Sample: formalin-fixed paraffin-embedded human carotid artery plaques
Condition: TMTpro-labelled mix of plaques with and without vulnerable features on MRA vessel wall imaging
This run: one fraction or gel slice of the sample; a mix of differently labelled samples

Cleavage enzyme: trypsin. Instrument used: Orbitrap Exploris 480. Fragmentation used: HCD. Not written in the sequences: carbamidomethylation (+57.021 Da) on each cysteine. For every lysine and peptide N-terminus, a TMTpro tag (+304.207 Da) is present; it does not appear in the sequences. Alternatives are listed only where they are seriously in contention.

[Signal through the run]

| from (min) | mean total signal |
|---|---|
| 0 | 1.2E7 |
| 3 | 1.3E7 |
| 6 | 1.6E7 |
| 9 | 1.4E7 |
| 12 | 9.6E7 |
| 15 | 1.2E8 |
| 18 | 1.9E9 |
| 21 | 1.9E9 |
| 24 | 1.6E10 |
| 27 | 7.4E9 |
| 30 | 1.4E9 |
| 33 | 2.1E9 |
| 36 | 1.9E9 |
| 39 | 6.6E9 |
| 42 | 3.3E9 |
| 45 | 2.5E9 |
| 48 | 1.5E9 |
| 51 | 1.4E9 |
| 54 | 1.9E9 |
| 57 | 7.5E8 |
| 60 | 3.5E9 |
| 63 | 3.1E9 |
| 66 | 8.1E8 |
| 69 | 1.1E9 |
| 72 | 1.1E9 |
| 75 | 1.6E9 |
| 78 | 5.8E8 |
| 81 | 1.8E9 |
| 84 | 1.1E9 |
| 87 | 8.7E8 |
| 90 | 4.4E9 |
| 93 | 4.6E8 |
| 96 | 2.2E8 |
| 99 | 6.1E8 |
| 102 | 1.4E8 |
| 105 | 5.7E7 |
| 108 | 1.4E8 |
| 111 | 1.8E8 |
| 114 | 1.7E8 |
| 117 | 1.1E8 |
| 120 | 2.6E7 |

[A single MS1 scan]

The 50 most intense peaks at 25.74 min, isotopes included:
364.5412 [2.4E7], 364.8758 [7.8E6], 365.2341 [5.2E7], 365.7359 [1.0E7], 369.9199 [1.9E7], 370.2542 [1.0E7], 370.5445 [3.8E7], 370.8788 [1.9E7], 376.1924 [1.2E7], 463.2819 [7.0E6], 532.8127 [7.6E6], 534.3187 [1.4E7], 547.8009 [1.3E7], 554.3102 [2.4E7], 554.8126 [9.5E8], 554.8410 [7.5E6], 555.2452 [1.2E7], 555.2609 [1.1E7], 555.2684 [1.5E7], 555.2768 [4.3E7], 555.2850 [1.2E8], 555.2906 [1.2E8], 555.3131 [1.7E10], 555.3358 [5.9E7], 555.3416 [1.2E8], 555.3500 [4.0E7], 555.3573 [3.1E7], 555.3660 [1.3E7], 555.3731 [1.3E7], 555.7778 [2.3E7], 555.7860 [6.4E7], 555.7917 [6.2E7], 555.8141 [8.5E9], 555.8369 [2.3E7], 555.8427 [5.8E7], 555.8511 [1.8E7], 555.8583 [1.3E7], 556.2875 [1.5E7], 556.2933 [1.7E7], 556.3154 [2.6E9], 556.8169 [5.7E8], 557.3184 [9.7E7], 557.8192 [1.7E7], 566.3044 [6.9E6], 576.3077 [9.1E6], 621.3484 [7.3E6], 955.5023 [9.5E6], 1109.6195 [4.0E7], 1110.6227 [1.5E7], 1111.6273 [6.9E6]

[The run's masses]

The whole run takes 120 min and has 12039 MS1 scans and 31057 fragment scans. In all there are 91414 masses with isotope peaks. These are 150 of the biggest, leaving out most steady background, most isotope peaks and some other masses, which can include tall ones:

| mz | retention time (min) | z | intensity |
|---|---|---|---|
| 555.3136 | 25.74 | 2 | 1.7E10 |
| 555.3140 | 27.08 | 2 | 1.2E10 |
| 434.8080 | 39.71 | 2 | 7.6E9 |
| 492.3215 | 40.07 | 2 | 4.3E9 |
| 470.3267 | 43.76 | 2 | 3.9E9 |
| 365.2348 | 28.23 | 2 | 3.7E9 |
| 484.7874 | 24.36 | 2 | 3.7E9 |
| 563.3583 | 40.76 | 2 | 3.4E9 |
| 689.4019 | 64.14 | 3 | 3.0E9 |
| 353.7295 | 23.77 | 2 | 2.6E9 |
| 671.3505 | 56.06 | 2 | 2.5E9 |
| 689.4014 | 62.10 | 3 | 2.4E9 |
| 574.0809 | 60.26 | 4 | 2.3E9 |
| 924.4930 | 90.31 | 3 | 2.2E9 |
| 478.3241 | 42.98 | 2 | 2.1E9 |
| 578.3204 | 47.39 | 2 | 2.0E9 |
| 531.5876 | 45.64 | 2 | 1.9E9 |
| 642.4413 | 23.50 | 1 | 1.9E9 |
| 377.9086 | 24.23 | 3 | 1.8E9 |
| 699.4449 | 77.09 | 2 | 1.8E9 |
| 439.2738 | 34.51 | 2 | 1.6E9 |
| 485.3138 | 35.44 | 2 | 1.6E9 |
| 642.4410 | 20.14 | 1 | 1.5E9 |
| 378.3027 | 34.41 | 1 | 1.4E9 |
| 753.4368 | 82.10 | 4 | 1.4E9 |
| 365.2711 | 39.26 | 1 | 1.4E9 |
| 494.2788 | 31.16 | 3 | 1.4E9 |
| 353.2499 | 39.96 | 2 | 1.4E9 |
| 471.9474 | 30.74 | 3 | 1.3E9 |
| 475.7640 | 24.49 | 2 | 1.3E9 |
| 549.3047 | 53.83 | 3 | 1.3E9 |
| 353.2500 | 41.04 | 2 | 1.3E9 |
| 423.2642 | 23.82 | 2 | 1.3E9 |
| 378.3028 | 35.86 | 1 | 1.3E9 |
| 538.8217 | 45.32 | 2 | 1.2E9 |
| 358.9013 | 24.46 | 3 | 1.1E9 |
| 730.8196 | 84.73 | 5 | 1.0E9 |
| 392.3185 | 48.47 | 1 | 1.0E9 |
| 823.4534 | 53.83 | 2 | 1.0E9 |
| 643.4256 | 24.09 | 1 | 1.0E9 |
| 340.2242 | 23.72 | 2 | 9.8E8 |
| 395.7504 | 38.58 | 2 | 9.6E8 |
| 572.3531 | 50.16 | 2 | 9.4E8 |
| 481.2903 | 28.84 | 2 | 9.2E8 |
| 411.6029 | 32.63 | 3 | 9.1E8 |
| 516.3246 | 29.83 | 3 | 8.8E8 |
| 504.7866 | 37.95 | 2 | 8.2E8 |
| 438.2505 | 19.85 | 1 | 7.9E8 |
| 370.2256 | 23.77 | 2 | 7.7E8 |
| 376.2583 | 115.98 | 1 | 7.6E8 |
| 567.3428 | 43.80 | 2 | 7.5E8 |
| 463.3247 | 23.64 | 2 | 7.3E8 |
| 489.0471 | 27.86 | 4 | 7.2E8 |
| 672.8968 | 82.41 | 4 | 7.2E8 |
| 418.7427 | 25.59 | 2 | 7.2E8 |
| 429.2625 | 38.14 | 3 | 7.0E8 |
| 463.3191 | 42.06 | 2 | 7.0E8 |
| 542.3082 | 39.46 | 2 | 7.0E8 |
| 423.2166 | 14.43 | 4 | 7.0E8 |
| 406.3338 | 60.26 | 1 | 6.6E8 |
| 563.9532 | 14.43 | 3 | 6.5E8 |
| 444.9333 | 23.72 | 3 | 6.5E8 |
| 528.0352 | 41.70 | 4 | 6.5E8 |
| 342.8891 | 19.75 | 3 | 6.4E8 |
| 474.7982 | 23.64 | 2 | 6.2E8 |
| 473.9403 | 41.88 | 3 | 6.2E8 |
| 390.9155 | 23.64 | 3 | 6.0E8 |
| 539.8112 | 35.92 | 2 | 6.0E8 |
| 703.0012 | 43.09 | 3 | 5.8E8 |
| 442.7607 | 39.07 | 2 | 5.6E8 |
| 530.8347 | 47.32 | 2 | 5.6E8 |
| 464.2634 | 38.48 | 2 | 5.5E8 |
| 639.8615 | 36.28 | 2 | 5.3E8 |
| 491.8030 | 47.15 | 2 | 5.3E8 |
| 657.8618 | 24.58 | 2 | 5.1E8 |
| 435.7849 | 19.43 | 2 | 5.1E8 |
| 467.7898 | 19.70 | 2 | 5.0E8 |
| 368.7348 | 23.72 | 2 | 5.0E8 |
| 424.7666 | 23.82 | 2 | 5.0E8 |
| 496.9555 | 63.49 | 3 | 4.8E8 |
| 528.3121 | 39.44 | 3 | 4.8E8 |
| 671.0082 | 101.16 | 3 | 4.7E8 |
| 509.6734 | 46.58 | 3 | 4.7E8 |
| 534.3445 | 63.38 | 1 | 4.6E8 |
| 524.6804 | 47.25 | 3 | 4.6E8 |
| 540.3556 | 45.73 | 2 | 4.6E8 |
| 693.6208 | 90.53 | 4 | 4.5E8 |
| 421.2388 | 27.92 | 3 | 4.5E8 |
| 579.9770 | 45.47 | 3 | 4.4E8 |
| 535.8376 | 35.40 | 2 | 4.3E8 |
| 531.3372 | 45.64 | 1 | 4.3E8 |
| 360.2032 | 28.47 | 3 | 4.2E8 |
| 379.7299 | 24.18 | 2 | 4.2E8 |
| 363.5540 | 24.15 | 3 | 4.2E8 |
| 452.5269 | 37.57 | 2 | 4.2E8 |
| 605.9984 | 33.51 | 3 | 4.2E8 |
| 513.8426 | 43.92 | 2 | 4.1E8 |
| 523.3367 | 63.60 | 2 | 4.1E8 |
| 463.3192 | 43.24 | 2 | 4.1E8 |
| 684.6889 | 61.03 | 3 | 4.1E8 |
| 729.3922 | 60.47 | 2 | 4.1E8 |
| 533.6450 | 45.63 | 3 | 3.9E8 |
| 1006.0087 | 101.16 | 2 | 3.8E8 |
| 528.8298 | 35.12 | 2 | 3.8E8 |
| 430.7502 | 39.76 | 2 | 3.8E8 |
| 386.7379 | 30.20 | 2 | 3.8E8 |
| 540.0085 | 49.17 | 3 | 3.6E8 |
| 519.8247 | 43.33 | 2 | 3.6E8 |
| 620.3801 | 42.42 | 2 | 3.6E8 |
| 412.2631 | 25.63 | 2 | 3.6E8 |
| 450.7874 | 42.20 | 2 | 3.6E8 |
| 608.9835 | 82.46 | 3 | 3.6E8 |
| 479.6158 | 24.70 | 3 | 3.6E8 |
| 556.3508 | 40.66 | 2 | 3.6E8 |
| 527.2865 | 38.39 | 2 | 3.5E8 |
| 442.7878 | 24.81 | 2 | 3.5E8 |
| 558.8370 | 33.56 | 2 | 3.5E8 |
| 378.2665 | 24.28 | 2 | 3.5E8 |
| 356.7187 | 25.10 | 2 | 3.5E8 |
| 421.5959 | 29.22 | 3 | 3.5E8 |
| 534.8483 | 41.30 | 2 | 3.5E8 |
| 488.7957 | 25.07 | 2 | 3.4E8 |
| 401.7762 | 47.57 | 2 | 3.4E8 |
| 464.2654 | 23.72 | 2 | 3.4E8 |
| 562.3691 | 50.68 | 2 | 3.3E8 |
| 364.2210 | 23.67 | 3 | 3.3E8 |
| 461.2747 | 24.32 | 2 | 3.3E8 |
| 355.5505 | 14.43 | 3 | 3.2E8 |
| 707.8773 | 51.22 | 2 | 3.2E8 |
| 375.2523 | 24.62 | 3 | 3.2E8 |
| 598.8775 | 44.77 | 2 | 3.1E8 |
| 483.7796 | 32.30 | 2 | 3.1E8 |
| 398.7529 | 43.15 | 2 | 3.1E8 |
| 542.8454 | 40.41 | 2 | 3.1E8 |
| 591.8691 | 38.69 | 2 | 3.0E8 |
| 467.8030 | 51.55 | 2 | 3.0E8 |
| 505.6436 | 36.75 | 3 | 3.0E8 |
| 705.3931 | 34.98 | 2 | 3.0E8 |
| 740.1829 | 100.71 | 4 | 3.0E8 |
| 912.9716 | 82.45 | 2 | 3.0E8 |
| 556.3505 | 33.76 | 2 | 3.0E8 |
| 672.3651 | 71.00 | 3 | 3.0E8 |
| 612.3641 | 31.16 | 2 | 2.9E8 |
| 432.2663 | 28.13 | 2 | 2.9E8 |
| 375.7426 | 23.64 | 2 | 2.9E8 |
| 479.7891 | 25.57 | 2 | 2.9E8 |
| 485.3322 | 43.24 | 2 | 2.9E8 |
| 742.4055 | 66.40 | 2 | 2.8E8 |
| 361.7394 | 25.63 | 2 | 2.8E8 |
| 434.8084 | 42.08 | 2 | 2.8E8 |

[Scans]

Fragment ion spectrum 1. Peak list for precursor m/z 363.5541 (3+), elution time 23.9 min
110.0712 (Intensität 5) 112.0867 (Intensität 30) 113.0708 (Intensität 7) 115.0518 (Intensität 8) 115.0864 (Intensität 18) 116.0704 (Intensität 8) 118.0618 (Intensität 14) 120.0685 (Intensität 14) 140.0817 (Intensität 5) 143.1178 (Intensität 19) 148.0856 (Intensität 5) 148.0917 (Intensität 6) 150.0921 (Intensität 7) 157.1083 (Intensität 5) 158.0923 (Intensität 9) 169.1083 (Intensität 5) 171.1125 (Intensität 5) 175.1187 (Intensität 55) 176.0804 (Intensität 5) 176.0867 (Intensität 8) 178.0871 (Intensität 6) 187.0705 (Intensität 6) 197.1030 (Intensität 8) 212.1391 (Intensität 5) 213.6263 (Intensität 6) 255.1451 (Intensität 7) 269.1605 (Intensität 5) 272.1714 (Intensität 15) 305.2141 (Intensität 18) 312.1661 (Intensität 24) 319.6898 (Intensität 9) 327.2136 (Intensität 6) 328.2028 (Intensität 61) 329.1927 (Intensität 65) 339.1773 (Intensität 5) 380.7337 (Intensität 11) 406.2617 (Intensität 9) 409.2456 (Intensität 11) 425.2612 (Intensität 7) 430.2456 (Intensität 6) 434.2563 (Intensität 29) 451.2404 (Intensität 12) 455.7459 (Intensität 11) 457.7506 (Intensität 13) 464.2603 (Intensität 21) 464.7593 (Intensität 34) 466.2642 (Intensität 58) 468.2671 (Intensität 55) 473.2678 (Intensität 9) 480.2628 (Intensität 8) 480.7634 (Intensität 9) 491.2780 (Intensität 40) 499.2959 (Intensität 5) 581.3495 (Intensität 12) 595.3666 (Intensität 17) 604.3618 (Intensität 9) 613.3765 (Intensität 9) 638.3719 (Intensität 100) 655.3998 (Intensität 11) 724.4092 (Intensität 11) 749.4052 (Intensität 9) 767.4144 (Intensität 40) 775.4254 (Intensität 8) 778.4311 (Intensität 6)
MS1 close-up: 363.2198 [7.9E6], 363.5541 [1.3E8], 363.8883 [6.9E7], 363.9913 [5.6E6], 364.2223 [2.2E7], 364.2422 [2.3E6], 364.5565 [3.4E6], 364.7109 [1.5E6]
Call: EGLRGPR (secure)
Peaks accounted for: 175.1187 y1; 272.1714 y2; 329.1927 y3; 655.3998 y6; 328.2028 y6^2; 434.2563 b1; 491.2780 b2; 604.3618 b3; 380.7337 b4^2; 409.2456 b5^2; 157.1083 y1-H2O; 158.0923 y1-NH3; 255.1451 y2-NH3; 312.1661 y3-NH3; 468.2671 y4-NH3; 581.3495 y5-NH3; 638.3719 y6-NH3; 319.6898 y6-NH3^2; 473.2678 b2-H2O; 406.2617 a1; 143.1178 int GL-CO; 171.1125 int GL; 327.2136 int GLR; 112.0867 imm R-NH3; 305.2141 cleaved tag

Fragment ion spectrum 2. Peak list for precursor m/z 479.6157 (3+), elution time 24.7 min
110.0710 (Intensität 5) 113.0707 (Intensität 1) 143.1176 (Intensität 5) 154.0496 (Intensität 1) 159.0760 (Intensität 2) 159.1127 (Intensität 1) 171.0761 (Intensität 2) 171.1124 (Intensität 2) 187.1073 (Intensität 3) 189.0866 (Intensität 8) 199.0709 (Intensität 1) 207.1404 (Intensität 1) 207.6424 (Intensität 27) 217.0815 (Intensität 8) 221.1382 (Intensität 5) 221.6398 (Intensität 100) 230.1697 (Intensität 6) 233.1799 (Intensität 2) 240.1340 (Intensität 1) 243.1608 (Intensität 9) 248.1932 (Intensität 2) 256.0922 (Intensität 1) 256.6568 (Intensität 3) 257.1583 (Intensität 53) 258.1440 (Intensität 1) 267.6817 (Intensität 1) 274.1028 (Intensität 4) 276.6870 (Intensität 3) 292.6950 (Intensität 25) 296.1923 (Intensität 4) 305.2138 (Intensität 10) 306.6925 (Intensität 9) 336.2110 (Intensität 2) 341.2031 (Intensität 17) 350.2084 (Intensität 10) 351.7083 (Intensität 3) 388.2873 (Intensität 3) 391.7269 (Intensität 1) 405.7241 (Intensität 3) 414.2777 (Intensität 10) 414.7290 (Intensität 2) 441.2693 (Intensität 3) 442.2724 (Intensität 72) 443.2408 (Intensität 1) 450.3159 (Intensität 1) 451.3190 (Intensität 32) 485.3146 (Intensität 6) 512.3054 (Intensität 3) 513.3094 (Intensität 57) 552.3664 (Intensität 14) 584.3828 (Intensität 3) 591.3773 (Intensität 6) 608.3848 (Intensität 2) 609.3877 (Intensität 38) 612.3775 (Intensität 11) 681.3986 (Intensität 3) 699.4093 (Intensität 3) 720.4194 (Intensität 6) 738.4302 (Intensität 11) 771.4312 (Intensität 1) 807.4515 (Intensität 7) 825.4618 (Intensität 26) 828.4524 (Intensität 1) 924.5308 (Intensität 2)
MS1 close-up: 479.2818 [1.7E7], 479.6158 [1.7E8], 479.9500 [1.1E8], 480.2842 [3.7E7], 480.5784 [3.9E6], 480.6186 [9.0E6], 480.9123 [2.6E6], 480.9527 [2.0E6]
Call: HAVSEGTK (secure)
Peaks accounted for: 451.3190 y1; 552.3664 y2; 276.6870 y2^2; 609.3877 y3; 738.4302 y4; 825.4618 y5; 924.5308 y6; 442.2724 b1; 221.6398 b1^2; 513.3094 b2; 257.1583 b2^2; 612.3775 b3; 306.6925 b3^2; 699.4093 b4; 350.2084 b4^2; 828.4524 b5; 414.7290 b5^2; 443.2408 b6^2; 267.6817 y2-H2O^2; 591.3773 y3-H2O; 296.1923 y3-H2O^2; 720.4194 y4-H2O; 807.4515 y5-H2O; 681.3986 b4-H2O; 341.2031 b4-H2O^2; 405.7241 b5-H2O^2; 414.2777 a1; 485.3146 a2; 584.3828 a3; 143.1176 int AV-CO; 159.0760 int GT; 159.1127 int VS-CO; 171.1124 int AV; 187.1073 int VS; 189.0866 int SE-CO; 199.0709 int SE-H2O; 217.0815 int SE; 240.1340 int AVS-H2O; 256.0922 int SEG-H2O; 258.1440 int AVS; 274.1028 int SEG; 110.0710 imm H; 305.2138 cleaved tag

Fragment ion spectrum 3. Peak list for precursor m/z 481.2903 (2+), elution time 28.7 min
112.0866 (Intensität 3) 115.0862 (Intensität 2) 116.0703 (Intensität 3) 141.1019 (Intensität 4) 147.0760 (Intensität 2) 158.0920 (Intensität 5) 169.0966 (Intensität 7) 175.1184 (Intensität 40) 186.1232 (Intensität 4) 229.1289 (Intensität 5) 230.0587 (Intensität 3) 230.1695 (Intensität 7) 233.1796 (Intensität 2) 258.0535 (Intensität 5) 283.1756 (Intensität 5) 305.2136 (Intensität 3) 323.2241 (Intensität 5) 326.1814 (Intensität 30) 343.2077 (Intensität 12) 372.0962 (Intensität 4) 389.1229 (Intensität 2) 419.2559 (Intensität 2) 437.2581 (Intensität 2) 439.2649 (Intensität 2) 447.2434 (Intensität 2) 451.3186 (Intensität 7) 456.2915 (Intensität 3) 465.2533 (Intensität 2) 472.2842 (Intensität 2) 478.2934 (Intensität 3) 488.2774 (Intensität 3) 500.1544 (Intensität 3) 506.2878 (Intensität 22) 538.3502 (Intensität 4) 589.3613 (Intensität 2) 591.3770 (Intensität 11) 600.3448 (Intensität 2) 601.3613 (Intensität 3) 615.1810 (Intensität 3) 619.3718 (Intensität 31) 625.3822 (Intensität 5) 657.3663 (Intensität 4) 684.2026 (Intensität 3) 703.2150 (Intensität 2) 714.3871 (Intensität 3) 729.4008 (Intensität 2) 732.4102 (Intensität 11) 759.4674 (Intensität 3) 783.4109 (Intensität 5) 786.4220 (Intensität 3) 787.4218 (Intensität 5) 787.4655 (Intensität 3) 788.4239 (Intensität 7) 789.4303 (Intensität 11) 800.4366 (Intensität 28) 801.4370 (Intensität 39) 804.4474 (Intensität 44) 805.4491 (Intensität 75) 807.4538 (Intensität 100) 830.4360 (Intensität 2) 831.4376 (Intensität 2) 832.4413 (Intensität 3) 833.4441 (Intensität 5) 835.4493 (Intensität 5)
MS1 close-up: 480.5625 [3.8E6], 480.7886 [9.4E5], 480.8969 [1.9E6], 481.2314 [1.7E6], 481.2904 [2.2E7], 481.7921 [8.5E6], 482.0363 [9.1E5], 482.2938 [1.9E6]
Call: GGSLPAR (secure)
Peaks accounted for: 175.1184 y1; 343.2077 y3; 456.2915 y4; 600.3448 y6; 419.2559 b2; 506.2878 b3; 619.3718 b4; 787.4655 b6; 158.0920 y1-NH3; 229.1289 y2-NH3; 326.1814 y3-NH3; 439.2649 y4-NH3; 488.2774 b3-H2O; 601.3613 b4-H2O; 478.2934 a3; 591.3770 a4; 759.4674 a6; 472.2842 prec-H2O^2; 112.0866 imm R-NH3; 305.2136 cleaved tag

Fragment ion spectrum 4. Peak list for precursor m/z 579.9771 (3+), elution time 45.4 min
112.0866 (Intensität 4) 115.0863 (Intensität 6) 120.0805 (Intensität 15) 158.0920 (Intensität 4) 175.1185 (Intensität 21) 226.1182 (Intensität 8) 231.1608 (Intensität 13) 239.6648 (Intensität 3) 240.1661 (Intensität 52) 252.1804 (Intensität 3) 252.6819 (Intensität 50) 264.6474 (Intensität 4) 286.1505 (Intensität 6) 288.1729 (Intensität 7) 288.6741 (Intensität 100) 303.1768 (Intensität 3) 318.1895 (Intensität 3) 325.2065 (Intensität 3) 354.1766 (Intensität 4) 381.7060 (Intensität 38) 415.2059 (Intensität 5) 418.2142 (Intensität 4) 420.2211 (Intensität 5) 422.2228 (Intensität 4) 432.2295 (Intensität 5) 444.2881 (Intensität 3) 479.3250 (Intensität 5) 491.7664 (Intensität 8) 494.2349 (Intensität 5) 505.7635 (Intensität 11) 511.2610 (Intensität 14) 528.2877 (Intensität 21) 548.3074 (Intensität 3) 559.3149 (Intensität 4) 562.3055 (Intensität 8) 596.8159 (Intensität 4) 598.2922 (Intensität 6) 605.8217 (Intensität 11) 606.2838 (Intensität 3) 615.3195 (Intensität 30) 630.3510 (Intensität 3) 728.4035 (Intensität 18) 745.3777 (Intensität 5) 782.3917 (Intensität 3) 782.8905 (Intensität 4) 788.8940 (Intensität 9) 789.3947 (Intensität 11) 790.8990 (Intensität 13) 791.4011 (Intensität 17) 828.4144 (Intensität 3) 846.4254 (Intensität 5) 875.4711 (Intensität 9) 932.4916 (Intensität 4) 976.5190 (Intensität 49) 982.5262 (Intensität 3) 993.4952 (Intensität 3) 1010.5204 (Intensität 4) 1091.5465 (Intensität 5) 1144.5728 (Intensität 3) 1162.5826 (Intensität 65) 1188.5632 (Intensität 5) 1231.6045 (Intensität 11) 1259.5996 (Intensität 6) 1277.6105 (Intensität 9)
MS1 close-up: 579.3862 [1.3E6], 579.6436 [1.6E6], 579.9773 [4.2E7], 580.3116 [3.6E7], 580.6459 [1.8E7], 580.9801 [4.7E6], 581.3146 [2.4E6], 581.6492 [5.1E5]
Call: RN[Deamidated]AN[Deamidated]TFISPQQR (secure)
Peaks accounted for: 175.1185 y1; 303.1768 y2; 528.2877 y4; 264.6474 y4^2; 615.3195 y5; 728.4035 y6; 875.4711 y7; 976.5190 y8; 1091.5465 y9; 1162.5826 y10; 1277.6105 y11; 231.1608 b1^2; 288.6741 b2^2; 381.7060 b4^2; 432.2295 b5^2; 1010.5204 b6; 505.7635 b6^2; 562.3055 b7^2; 605.8217 b8^2; 158.0920 y1-NH3; 286.1505 y2-NH3; 511.2610 y4-NH3; 598.2922 y5-NH3; 1144.5728 y10-H2O; 1259.5996 y11-H2O; 559.3149 b2-NH3; 630.3510 b3-NH3; 745.3777 b4-NH3; 846.4254 b5-NH3; 993.4952 b6-NH3; 596.8159 b8-H2O^2; 982.5262 a6; 226.1182 int PQ; 354.1766 int PQQ; 112.0866 imm R-NH3; 120.0805 imm F

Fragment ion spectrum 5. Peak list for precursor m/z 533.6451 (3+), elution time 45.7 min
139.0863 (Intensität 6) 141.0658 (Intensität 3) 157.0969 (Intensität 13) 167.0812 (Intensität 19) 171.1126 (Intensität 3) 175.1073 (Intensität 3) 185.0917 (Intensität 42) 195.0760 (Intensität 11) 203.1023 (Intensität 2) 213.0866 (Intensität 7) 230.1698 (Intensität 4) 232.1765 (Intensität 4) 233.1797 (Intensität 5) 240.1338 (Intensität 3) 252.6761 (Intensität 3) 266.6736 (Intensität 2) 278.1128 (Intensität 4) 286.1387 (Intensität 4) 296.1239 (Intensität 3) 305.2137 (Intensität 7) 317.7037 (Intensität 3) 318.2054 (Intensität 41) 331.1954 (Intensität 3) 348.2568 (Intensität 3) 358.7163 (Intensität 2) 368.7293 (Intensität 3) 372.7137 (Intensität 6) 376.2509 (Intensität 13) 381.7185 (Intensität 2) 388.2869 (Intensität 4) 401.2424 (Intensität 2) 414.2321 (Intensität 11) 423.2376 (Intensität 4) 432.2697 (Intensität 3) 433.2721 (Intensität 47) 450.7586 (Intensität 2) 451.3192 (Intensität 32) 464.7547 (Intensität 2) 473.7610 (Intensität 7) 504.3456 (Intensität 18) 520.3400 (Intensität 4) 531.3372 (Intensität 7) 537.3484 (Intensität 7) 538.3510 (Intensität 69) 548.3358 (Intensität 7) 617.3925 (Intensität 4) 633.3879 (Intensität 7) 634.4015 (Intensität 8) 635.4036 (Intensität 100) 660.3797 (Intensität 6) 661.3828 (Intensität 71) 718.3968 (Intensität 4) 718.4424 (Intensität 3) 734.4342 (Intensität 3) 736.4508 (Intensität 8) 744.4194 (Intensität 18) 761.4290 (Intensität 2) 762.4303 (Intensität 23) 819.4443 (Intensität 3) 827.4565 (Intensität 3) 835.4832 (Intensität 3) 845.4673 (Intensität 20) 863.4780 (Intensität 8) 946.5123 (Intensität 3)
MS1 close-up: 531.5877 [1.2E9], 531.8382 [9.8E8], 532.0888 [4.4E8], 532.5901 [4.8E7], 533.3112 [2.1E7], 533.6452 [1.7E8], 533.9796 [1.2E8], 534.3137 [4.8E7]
Call: AGVETTTPSK (secure)
Peaks accounted for: 451.3192 y1; 538.3510 y2; 635.4036 y3; 318.2054 y3^2; 736.4508 y4; 368.7293 y4^2; 376.2509 b1; 433.2721 b2; 661.3828 b4; 762.4303 b5; 863.4780 b6; 520.3400 y2-H2O; 617.3925 y3-H2O; 718.4424 y4-H2O; 744.4194 b5-H2O; 845.4673 b6-H2O; 946.5123 b7-H2O; 348.2568 a1; 504.3456 a3; 633.3879 a4; 734.4342 a5; 835.4832 a6; 157.0969 int GV; 167.0812 int PS-H2O; 175.1073 int TT-CO; 185.0917 int PS; 203.1023 int TT; 286.1387 int GVE; 305.2137 cleaved tag

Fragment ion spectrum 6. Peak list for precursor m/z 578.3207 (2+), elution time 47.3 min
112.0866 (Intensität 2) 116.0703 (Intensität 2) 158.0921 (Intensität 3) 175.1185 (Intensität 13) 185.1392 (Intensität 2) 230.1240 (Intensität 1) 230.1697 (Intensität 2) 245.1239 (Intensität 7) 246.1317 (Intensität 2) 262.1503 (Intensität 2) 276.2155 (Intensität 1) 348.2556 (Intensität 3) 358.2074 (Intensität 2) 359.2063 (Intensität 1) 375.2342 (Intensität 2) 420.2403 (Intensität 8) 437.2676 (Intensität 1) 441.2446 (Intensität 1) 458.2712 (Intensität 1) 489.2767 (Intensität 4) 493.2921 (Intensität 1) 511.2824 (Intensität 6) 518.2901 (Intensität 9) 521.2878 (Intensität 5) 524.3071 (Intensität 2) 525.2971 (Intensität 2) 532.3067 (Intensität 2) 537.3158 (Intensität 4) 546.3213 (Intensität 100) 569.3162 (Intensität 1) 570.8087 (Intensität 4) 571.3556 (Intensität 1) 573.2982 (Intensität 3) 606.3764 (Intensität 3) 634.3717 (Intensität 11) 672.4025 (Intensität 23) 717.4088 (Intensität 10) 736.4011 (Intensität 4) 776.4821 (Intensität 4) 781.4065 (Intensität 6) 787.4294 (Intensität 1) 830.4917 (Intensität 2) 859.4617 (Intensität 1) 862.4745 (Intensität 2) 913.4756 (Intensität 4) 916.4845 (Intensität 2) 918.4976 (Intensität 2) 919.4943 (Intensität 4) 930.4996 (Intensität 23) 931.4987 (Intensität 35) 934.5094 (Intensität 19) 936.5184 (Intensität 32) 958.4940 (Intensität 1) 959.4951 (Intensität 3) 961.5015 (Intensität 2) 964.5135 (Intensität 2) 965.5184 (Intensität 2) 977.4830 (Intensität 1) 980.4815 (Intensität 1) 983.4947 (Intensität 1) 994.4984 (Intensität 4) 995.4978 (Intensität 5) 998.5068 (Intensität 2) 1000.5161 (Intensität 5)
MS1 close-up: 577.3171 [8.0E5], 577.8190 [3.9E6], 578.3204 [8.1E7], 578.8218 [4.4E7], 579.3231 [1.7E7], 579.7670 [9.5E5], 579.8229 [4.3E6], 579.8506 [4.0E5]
Call: DTLM[Oxidation]ISR (secure)
Peaks accounted for: 175.1185 y1; 262.1503 y2; 375.2342 y3; 736.4011 y6; 420.2403 b1; 521.2878 b2; 634.3717 b3; 781.4065 b4; 158.0921 y1-NH3; 245.1239 y2-NH3; 358.2074 y3-NH3; 458.2712 y4-CH4SO; 571.3556 y5-CH4SO; 672.4025 y6-CH4SO; 717.4088 b4-CH4SO; 830.4917 b5-CH4SO; 493.2921 a2; 606.3764 a3; 546.3213 prec-CH4SO^2; 569.3162 prec-H2O^2; 112.0866 imm R-NH3

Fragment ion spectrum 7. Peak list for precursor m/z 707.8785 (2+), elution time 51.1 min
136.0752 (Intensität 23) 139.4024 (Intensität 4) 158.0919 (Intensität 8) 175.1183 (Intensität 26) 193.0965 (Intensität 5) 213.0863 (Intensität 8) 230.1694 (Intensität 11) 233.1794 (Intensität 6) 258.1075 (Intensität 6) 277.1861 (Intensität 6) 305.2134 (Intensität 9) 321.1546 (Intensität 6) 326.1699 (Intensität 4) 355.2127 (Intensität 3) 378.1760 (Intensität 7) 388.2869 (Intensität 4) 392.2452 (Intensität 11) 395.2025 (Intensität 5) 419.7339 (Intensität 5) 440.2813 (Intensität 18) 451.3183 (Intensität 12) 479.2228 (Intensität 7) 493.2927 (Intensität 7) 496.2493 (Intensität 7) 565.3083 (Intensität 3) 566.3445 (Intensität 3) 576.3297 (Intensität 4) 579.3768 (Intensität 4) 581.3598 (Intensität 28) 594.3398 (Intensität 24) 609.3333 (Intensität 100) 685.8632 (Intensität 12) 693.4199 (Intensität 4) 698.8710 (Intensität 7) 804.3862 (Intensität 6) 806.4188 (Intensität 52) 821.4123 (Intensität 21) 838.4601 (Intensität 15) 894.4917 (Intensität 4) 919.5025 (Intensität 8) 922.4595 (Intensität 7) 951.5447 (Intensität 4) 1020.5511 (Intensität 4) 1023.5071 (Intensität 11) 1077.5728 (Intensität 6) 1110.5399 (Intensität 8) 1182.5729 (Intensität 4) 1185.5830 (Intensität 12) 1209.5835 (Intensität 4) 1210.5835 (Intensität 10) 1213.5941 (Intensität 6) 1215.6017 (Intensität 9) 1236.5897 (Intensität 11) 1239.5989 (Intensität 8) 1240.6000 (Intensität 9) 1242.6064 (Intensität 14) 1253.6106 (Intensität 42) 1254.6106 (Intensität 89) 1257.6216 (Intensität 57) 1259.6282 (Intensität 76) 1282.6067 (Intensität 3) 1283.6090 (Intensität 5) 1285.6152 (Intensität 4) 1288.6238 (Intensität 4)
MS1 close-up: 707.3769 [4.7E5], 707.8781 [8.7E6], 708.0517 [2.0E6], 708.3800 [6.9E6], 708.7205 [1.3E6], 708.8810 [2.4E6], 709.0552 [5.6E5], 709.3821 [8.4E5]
Call: STTPDITGYR (secure)
Peaks accounted for: 175.1183 y1; 395.2025 y3; 496.2493 y4; 609.3333 y5; 821.4123 y7; 922.4595 y8; 1023.5071 y9; 392.2452 b1; 493.2927 b2; 594.3398 b3; 806.4188 b5; 919.5025 b6; 1020.5511 b7; 1077.5728 b8; 158.0919 y1-NH3; 321.1546 y2-NH3; 378.1760 y3-NH3; 479.2228 y4-NH3; 804.3862 y7-NH3; 576.3297 b3-H2O; 566.3445 a3; 698.8710 prec-H2O^2; 326.1699 int PDI; 136.0752 imm Y; 305.2134 cleaved tag

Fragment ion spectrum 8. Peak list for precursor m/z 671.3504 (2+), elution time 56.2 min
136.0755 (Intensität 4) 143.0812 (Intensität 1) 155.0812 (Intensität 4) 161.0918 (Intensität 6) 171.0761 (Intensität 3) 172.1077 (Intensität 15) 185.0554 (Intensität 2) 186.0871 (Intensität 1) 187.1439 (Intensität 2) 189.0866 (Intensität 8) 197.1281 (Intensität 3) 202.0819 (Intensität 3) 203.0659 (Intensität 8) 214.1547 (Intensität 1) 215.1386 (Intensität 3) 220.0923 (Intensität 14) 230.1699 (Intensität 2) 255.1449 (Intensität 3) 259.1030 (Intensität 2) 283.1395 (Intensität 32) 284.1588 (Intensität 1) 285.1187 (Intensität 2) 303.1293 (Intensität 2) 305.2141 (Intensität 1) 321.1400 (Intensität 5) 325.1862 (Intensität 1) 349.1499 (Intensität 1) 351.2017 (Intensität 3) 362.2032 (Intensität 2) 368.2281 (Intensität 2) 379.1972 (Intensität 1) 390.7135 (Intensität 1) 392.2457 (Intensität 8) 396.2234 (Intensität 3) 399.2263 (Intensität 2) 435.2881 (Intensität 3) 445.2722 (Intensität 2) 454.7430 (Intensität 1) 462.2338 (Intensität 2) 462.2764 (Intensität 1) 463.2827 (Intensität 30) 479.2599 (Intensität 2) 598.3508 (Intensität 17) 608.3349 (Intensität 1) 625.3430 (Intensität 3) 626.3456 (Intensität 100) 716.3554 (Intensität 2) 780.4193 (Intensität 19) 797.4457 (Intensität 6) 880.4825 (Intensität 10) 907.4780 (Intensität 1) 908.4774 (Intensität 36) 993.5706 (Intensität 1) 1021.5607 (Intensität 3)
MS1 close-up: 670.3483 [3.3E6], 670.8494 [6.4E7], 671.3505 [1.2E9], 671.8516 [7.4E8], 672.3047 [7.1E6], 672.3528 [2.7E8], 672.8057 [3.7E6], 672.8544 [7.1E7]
Call: SAYPGQITSN (secure)
Peaks accounted for: 220.0923 y2; 321.1400 y3; 716.3554 y7; 392.2457 b1; 463.2827 b2; 626.3456 b3; 780.4193 b5; 908.4774 b6; 1021.5607 b7; 202.0819 y2-H2O; 203.0659 y2-NH3; 303.1293 y3-H2O; 445.2722 b2-H2O; 608.3349 b3-H2O; 435.2881 a2; 598.3508 a3; 880.4825 a6; 993.5706 a7; 155.0812 int PG; 161.0918 int TS-CO; 171.0761 int TS-H2O; 186.0871 int GQ; 187.1439 int IT-CO; 189.0866 int TS; 197.1281 int IT-H2O; 215.1386 int IT; 283.1395 int PGQ; 396.2234 int PGQI; 136.0755 imm Y; 305.2141 cleaved tag

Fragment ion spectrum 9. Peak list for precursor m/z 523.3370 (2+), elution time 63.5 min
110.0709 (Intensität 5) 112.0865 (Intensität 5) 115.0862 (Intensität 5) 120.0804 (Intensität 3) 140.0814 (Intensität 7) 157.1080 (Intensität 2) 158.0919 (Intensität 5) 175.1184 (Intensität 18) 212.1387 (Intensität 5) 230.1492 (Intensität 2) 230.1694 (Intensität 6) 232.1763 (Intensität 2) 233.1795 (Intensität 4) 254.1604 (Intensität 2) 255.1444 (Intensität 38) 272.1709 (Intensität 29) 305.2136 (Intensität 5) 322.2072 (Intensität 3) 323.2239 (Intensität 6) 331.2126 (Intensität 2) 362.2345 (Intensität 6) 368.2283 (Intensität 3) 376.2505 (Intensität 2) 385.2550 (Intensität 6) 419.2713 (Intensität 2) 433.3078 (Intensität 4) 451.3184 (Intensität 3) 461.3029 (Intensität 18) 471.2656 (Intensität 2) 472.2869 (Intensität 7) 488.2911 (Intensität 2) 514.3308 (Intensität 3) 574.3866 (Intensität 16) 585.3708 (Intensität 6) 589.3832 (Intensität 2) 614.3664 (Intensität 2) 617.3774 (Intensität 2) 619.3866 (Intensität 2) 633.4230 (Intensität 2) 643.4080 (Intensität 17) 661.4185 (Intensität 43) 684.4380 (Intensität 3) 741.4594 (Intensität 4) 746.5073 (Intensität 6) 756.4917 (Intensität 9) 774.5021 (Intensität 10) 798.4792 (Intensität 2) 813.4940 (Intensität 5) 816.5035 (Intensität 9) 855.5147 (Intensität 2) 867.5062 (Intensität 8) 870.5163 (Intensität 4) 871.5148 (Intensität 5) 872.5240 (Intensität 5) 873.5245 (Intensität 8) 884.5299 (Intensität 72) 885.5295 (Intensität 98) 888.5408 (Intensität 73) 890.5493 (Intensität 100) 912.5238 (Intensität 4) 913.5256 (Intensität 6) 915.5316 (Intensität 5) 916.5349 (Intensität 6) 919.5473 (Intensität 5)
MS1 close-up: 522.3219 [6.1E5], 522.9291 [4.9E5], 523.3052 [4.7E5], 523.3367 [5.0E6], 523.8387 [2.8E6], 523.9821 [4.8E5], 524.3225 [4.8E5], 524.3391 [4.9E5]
Call: GVISIPR (secure)
Peaks accounted for: 175.1184 y1; 272.1709 y2; 385.2550 y3; 472.2869 y4; 585.3708 y5; 684.4380 y6; 362.2345 b1; 461.3029 b2; 574.3866 b3; 661.4185 b4; 774.5021 b5; 157.1080 y1-H2O; 158.0919 y1-NH3; 254.1604 y2-H2O; 255.1444 y2-NH3; 368.2283 y3-NH3; 643.4080 b4-H2O; 756.4917 b5-H2O; 433.3078 a2; 633.4230 a4; 746.5073 a5; 514.3308 prec-H2O^2; 112.0865 imm R-NH3; 305.2136 cleaved tag

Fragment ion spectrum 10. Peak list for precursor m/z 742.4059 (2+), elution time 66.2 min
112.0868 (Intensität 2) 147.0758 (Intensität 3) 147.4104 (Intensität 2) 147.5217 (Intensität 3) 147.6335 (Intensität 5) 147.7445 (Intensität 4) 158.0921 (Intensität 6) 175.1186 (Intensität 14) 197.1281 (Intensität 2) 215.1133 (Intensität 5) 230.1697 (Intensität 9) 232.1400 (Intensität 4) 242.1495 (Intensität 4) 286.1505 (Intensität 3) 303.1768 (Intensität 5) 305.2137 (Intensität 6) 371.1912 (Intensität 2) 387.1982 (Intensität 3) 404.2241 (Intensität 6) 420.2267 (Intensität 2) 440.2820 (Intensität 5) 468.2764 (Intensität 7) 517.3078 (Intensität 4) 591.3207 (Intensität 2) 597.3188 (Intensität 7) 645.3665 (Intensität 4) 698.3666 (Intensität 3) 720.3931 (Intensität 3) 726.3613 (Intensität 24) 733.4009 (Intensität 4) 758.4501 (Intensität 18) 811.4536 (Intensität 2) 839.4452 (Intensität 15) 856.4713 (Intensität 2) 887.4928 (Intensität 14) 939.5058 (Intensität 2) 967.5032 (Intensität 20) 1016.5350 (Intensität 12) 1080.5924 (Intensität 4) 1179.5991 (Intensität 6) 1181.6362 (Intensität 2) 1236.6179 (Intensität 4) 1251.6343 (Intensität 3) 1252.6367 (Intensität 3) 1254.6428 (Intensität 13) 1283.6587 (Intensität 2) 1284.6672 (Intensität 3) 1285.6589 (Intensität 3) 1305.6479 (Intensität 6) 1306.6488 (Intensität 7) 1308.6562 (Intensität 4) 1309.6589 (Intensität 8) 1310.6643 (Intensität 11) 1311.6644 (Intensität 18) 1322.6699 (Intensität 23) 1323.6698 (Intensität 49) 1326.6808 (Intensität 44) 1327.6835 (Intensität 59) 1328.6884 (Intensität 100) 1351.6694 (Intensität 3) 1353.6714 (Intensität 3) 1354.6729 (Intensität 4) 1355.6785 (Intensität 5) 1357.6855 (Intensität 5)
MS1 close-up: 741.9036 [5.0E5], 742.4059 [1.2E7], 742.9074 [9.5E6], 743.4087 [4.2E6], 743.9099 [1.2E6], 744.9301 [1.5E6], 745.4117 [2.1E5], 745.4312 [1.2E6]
Call: YEELQITAGR (secure)
Peaks accounted for: 175.1186 y1; 232.1400 y2; 303.1768 y3; 404.2241 y4; 517.3078 y5; 645.3665 y6; 758.4501 y7; 887.4928 y8; 1016.5350 y9; 468.2764 b1; 597.3188 b2; 726.3613 b3; 839.4452 b4; 967.5032 b5; 1080.5924 b6; 1181.6362 b7; 158.0921 y1-NH3; 215.1133 y2-NH3; 286.1505 y3-NH3; 387.1982 y4-NH3; 440.2820 a1; 698.3666 a3; 811.4536 a4; 939.5058 a5; 733.4009 prec-H2O^2; 371.1912 int ELQ; 112.0868 imm R-NH3; 305.2137 cleaved tag

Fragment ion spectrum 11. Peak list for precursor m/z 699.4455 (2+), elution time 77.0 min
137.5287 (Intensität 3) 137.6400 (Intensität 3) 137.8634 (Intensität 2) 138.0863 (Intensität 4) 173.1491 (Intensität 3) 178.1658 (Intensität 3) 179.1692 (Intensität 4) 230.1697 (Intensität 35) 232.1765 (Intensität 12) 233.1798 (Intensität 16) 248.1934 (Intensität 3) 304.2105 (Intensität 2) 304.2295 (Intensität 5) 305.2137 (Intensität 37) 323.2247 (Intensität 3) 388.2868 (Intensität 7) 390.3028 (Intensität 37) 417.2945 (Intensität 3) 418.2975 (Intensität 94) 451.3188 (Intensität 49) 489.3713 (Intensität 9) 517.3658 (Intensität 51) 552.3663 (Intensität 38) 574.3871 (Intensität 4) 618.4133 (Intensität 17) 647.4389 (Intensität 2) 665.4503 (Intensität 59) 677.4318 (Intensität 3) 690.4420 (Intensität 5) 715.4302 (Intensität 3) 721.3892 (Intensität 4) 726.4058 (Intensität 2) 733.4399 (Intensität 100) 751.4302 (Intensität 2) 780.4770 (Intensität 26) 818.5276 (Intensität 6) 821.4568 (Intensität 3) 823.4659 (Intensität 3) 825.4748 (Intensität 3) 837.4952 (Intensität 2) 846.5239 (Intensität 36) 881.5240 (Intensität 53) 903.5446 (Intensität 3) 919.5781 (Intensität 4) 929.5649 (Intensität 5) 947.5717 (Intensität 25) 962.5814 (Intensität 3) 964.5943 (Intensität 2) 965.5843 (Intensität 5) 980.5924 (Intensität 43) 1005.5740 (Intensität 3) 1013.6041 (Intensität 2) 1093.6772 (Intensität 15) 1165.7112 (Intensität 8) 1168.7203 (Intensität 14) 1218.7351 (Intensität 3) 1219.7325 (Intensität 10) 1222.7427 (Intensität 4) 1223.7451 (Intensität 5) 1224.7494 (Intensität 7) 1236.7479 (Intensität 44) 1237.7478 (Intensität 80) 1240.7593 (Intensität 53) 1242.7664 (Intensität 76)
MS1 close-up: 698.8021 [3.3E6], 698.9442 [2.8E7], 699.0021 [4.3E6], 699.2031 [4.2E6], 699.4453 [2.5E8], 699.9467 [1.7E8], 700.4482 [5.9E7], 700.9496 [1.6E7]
Call: LVTDLTK (secure)
Peaks accounted for: 451.3188 y1; 552.3663 y2; 665.4503 y3; 780.4770 y4; 881.5240 y5; 980.5924 y6; 418.2975 b1; 517.3658 b2; 618.4133 b3; 733.4399 b4; 846.5239 b5; 947.5717 b6; 647.4389 y3-H2O; 962.5814 y6-H2O; 715.4302 b4-H2O; 929.5649 b6-H2O; 390.3028 a1; 489.3713 a2; 818.5276 a5; 919.5781 a6; 690.4420 prec-H2O^2; 305.2137 cleaved tag

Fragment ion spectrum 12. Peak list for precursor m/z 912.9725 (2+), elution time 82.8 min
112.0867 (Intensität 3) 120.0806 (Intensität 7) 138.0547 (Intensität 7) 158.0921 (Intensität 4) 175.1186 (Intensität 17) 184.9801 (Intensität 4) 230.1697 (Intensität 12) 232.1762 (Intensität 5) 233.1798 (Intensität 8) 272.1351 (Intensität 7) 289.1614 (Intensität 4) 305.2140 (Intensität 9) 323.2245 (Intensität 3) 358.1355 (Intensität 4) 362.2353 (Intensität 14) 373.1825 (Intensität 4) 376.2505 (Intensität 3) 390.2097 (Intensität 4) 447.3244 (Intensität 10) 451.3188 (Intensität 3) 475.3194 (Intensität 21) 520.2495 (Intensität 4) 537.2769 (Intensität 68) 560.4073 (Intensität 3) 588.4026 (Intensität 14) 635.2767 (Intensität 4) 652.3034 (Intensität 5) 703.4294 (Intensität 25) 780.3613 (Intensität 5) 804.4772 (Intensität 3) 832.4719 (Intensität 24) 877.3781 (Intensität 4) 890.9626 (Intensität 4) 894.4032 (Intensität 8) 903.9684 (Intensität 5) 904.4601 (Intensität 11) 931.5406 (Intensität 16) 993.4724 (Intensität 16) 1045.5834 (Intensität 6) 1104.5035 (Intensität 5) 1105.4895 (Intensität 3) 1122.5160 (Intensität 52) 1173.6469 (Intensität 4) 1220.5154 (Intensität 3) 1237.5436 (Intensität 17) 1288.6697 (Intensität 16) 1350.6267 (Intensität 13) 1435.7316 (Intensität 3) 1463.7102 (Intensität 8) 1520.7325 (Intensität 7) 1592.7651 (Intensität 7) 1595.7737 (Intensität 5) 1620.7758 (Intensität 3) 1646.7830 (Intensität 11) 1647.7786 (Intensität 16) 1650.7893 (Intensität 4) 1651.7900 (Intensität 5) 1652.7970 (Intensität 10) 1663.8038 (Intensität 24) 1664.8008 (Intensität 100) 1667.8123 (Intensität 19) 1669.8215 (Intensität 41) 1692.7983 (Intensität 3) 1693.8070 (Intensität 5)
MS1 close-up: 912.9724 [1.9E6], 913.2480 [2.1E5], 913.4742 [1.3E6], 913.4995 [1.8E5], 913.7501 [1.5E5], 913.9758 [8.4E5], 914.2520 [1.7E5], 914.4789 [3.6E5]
Call: GLIDEVNQDFTNR (secure)
Peaks accounted for: 175.1186 y1; 289.1614 y2; 390.2097 y3; 537.2769 y4; 652.3034 y5; 780.3613 y6; 894.4032 y7; 993.4724 y8; 1122.5160 y9; 1237.5436 y10; 1350.6267 y11; 1463.7102 y12; 362.2353 b1; 475.3194 b2; 588.4026 b3; 703.4294 b4; 832.4719 b5; 931.5406 b6; 1045.5834 b7; 1173.6469 b8; 1288.6697 b9; 1435.7316 b10; 158.0921 y1-NH3; 272.1351 y2-NH3; 373.1825 y3-NH3; 520.2495 y4-NH3; 635.2767 y5-NH3; 877.3781 y7-NH3; 1104.5035 y9-H2O; 1105.4895 y9-NH3; 1220.5154 y10-NH3; 447.3244 a2; 560.4073 a3; 804.4772 a5; 903.9684 prec-H2O^2; 904.4601 prec-NH3^2; 358.1355 int NQD; 112.0867 imm R-NH3; 120.0806 imm F; 305.2140 cleaved tag

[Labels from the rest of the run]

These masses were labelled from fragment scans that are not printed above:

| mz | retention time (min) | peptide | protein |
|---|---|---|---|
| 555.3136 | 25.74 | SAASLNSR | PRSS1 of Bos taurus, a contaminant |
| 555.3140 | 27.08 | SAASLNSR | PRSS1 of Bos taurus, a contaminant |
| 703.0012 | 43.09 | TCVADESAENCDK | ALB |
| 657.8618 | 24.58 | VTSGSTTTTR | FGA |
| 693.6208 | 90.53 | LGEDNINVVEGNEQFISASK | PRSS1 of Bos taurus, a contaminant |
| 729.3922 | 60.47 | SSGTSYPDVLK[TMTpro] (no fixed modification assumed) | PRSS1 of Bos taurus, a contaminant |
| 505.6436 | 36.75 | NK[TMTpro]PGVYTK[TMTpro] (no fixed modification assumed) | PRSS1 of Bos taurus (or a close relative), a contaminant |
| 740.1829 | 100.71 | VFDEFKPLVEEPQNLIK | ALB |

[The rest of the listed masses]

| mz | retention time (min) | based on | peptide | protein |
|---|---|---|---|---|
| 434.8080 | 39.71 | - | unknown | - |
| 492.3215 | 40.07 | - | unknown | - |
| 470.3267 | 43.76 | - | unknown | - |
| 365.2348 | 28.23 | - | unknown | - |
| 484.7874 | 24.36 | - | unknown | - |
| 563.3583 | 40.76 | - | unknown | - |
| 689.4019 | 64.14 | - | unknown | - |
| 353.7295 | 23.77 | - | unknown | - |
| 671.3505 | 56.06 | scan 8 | SAYPGQITSN | PRSS1 of Bos taurus, a contaminant |
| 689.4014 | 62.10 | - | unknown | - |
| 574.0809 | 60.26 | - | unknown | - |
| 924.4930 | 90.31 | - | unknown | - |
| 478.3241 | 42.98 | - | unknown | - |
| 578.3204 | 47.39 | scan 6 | DTLM[Oxidation]ISR | Immunoglobulin gamma-1 heavy chain (P0DOX5) (or a close relative) |
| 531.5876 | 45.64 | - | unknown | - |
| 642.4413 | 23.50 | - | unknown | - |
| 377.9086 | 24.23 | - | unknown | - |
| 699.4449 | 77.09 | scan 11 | LVTDLTK | ALB |
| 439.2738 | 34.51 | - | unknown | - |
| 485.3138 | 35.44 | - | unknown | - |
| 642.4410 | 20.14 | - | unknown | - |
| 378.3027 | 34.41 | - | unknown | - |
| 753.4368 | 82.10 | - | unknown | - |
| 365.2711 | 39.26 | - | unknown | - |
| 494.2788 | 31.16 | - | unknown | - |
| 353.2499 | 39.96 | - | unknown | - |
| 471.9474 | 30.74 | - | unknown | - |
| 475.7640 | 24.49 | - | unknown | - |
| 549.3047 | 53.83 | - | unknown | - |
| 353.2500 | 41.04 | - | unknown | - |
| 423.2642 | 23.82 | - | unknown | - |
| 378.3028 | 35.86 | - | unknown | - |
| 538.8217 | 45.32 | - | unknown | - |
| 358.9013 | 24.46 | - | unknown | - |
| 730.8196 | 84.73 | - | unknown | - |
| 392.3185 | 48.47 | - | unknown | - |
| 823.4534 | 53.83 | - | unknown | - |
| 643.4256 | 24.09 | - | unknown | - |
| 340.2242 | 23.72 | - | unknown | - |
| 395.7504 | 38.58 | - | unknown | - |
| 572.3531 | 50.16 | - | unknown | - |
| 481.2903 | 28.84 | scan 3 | GGSLPAR | HSPG2 |
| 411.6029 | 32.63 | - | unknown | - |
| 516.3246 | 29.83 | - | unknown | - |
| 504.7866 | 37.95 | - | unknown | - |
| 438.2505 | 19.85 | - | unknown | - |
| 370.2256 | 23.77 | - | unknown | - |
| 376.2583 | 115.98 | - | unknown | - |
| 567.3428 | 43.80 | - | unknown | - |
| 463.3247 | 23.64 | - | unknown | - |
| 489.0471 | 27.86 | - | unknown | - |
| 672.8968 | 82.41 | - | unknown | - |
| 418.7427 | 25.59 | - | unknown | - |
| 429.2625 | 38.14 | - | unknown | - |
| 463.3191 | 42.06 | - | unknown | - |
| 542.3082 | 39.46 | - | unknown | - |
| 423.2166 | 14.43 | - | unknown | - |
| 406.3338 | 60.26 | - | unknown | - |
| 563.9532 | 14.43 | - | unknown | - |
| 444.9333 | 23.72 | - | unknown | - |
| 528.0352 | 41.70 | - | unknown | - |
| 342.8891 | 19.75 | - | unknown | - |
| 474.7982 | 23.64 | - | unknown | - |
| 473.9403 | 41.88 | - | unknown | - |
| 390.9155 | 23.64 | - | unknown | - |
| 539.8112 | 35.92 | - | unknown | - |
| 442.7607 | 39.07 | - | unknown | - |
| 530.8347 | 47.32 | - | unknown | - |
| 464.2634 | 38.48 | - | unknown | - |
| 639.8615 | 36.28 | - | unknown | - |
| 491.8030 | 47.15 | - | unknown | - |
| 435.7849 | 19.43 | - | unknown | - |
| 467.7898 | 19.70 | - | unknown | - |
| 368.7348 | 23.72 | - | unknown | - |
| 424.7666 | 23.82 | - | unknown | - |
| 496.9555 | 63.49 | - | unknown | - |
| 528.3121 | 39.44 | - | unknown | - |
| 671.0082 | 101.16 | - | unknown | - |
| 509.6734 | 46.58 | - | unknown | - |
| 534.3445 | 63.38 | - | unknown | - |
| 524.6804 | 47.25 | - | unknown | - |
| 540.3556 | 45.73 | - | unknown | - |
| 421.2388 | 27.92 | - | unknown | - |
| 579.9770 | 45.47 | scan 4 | RN[Deamidated]AN[Deamidated]TFISPQQR | MGP |
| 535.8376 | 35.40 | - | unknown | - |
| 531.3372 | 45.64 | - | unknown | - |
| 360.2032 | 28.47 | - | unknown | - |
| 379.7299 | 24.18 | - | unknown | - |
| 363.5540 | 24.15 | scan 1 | EGLRGPR | COL1A2 |
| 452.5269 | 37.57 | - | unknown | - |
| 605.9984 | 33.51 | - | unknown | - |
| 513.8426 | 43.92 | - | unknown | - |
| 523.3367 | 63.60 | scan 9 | GVISIPR | APOB |
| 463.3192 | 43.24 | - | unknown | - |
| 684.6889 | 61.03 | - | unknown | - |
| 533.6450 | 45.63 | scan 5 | AGVETTTPSK | IGLC2 (or a close relative) |
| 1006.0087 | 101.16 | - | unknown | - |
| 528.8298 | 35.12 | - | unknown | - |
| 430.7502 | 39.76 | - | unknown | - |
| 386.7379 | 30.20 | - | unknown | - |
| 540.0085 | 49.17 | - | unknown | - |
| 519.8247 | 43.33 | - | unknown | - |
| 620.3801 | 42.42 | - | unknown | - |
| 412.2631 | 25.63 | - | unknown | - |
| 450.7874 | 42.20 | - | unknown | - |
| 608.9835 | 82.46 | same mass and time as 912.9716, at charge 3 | GLIDEVNQDFTNR | FGA |
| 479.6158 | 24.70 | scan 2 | HAVSEGTK | H2BC12 (or a close relative) |
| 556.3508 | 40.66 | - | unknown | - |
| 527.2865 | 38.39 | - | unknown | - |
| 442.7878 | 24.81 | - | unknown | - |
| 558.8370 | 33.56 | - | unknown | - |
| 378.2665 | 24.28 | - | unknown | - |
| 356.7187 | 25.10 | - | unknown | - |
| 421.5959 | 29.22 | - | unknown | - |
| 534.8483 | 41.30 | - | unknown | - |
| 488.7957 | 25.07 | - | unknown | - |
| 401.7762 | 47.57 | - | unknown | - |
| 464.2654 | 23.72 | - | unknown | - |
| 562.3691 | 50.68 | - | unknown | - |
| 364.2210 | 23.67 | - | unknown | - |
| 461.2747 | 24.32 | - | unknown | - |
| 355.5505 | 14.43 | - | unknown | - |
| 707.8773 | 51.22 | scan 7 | STTPDITGYR | FN1 |
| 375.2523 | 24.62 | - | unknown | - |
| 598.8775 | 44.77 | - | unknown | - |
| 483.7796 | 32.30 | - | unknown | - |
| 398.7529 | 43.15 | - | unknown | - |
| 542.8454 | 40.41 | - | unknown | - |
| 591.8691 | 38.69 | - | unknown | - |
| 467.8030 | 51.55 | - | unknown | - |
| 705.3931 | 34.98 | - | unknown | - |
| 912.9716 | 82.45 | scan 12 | GLIDEVNQDFTNR | FGA |
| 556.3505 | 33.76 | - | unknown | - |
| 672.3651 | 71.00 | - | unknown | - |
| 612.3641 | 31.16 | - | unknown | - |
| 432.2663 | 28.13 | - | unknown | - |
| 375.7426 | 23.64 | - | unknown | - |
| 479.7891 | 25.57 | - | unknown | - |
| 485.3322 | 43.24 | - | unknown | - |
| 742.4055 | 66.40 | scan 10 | YEELQITAGR | KRT1 (or a close relative), a contaminant |
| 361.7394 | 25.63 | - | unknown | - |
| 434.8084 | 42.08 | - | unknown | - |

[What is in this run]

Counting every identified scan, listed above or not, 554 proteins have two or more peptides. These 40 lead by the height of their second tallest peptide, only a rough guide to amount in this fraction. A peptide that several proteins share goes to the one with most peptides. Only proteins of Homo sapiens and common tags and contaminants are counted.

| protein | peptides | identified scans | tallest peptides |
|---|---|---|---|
| Serine protease 1 (PRSS1, P00760, Bos taurus), a common contaminant | 16 | 182 | 1.7E10 2.5E9 5.7E8 |
| Albumin (ALB, P02768) | 50 | 104 | 1.8E9 1.3E9 5.8E8 |
| Fibrinogen alpha chain (FGA, P02671) | 30 | 60 | 5.1E8 3.0E8 2.0E7 |
| Immunoglobulin gamma-1 heavy chain (P0DOX5) | 16 | 23 | 2.0E9 2.7E8 1.1E8 |
| Keratin, type II cytoskeletal 1 (KRT1, P04264), a common contaminant | 31 | 53 | 2.8E8 1.8E8 7.0E7 |
| Fibronectin (FN1, P02751) | 49 | 63 | 3.2E8 1.7E8 8.6E7 |
| Hemoglobin subunit beta (HBB, P68871) | 14 | 24 | 2.3E8 1.6E8 2.3E7 |
| Collagen alpha-3(VI) chain (COL6A3, P12111) | 66 | 96 | 2.0E8 1.4E8 1.0E8 |
| Tropomyosin beta chain (TPM2, P07951) | 25 | 44 | 1.2E8 1.1E8 3.3E7 |
| Collagen alpha-2(I) chain (COL1A2, P08123) | 21 | 28 | 4.2E8 1.0E8 2.5E7 |
| Vimentin (VIM, P08670) | 44 | 79 | 1.0E8 9.5E7 7.1E7 |
| Periostin (POSTN, Q15063) | 26 | 36 | 1.0E8 8.8E7 4.7E7 |
| Filamin-A (FLNA, P21333) | 43 | 57 | 9.1E7 8.1E7 3.2E7 |
| Alpha-2-macroglobulin (A2M, P01023) | 30 | 36 | 1.7E8 7.6E7 3.1E7 |
| Actin, cytoplasmic 2 (ACTG1, P63261) (or a close relative) | 23 | 49 | 2.1E8 7.5E7 6.4E7 |
| Collagen alpha-1(I) chain (COL1A1, P02452) | 29 | 44 | 1.2E8 7.3E7 2.8E7 |
| Basement membrane-specific heparan sulfate proteoglycan core protein (HSPG2, P98160) | 28 | 42 | 9.2E8 7.3E7 3.5E7 |
| Fibrinogen beta chain (FGB, P02675) | 25 | 41 | 7.9E7 7.2E7 6.0E7 |
| Tenascin (TNC, P24821) | 21 | 26 | 2.1E8 6.7E7 5.3E7 |
| Vitronectin (VTN, P04004) | 16 | 26 | 6.9E7 6.3E7 1.9E7 |
| Annexin A5 (ANXA5, P08758) | 9 | 11 | 1.2E8 6.3E7 3.7E7 |
| Apolipoprotein B-100 (APOB, P04114) | 84 | 96 | 4.1E8 5.5E7 2.6E7 |
| Fibrinogen gamma chain (FGG, P02679) | 26 | 35 | 8.4E7 5.3E7 3.1E7 |
| Apolipoprotein E (APOE, P02649) | 16 | 22 | 2.4E8 5.3E7 2.3E7 |
| Keratin, type I cytoskeletal 10 (KRT10, P13645), a common contaminant | 20 | 33 | 5.8E7 4.7E7 2.0E7 |
| Caldesmon (CALD1, Q05682) | 19 | 22 | 1.1E8 4.1E7 3.4E7 |
| Plectin (PLEC, Q15149) | 33 | 36 | 5.0E7 3.9E7 3.1E7 |
| Collagen alpha-1(IV) chain (COL4A1, P02462) | 6 | 7 | 9.8E7 3.7E7 5.3E6 |
| Matrix Gla protein (MGP, P08493) | 3 | 10 | 4.4E8 3.6E7 1.3E6 |
| Myosin-11 (MYH11, P35749) | 56 | 71 | 4.2E7 3.5E7 3.0E7 |
| Glyceraldehyde-3-phosphate dehydrogenase (GAPDH, P04406) | 12 | 17 | 3.9E7 3.4E7 1.0E7 |
| Histone H2B type 1-K (H2BC12, O60814) (or a close relative) | 6 | 6 | 3.6E8 3.4E7 1.4E7 |
| Prelamin-A/C (LMNA, P02545) | 12 | 14 | 1.1E8 3.3E7 1.2E7 |
| Collagen alpha-1(III) chain (COL3A1, P02461) | 20 | 31 | 4.9E7 3.2E7 1.8E7 |
| Complement component C9 (C9, P02748) | 16 | 28 | 5.6E7 3.1E7 1.3E7 |
| Keratin, type I cytoskeletal 9 (KRT9, P35527), a common contaminant | 20 | 34 | 4.0E7 3.0E7 1.2E7 |
| Serotransferrin (TF, P02787) | 14 | 20 | 4.4E7 2.9E7 1.1E7 |
| Alpha-2-HS-glycoprotein (AHSG, P02765) | 10 | 15 | 2.3E8 2.9E7 1.9E7 |
| Moesin (MSN, P26038) | 10 | 10 | 6.7E7 2.7E7 2.3E7 |
| Apolipoprotein A-I (APOA1, P02647) | 20 | 35 | 1.0E8 2.5E7 2.2E7 |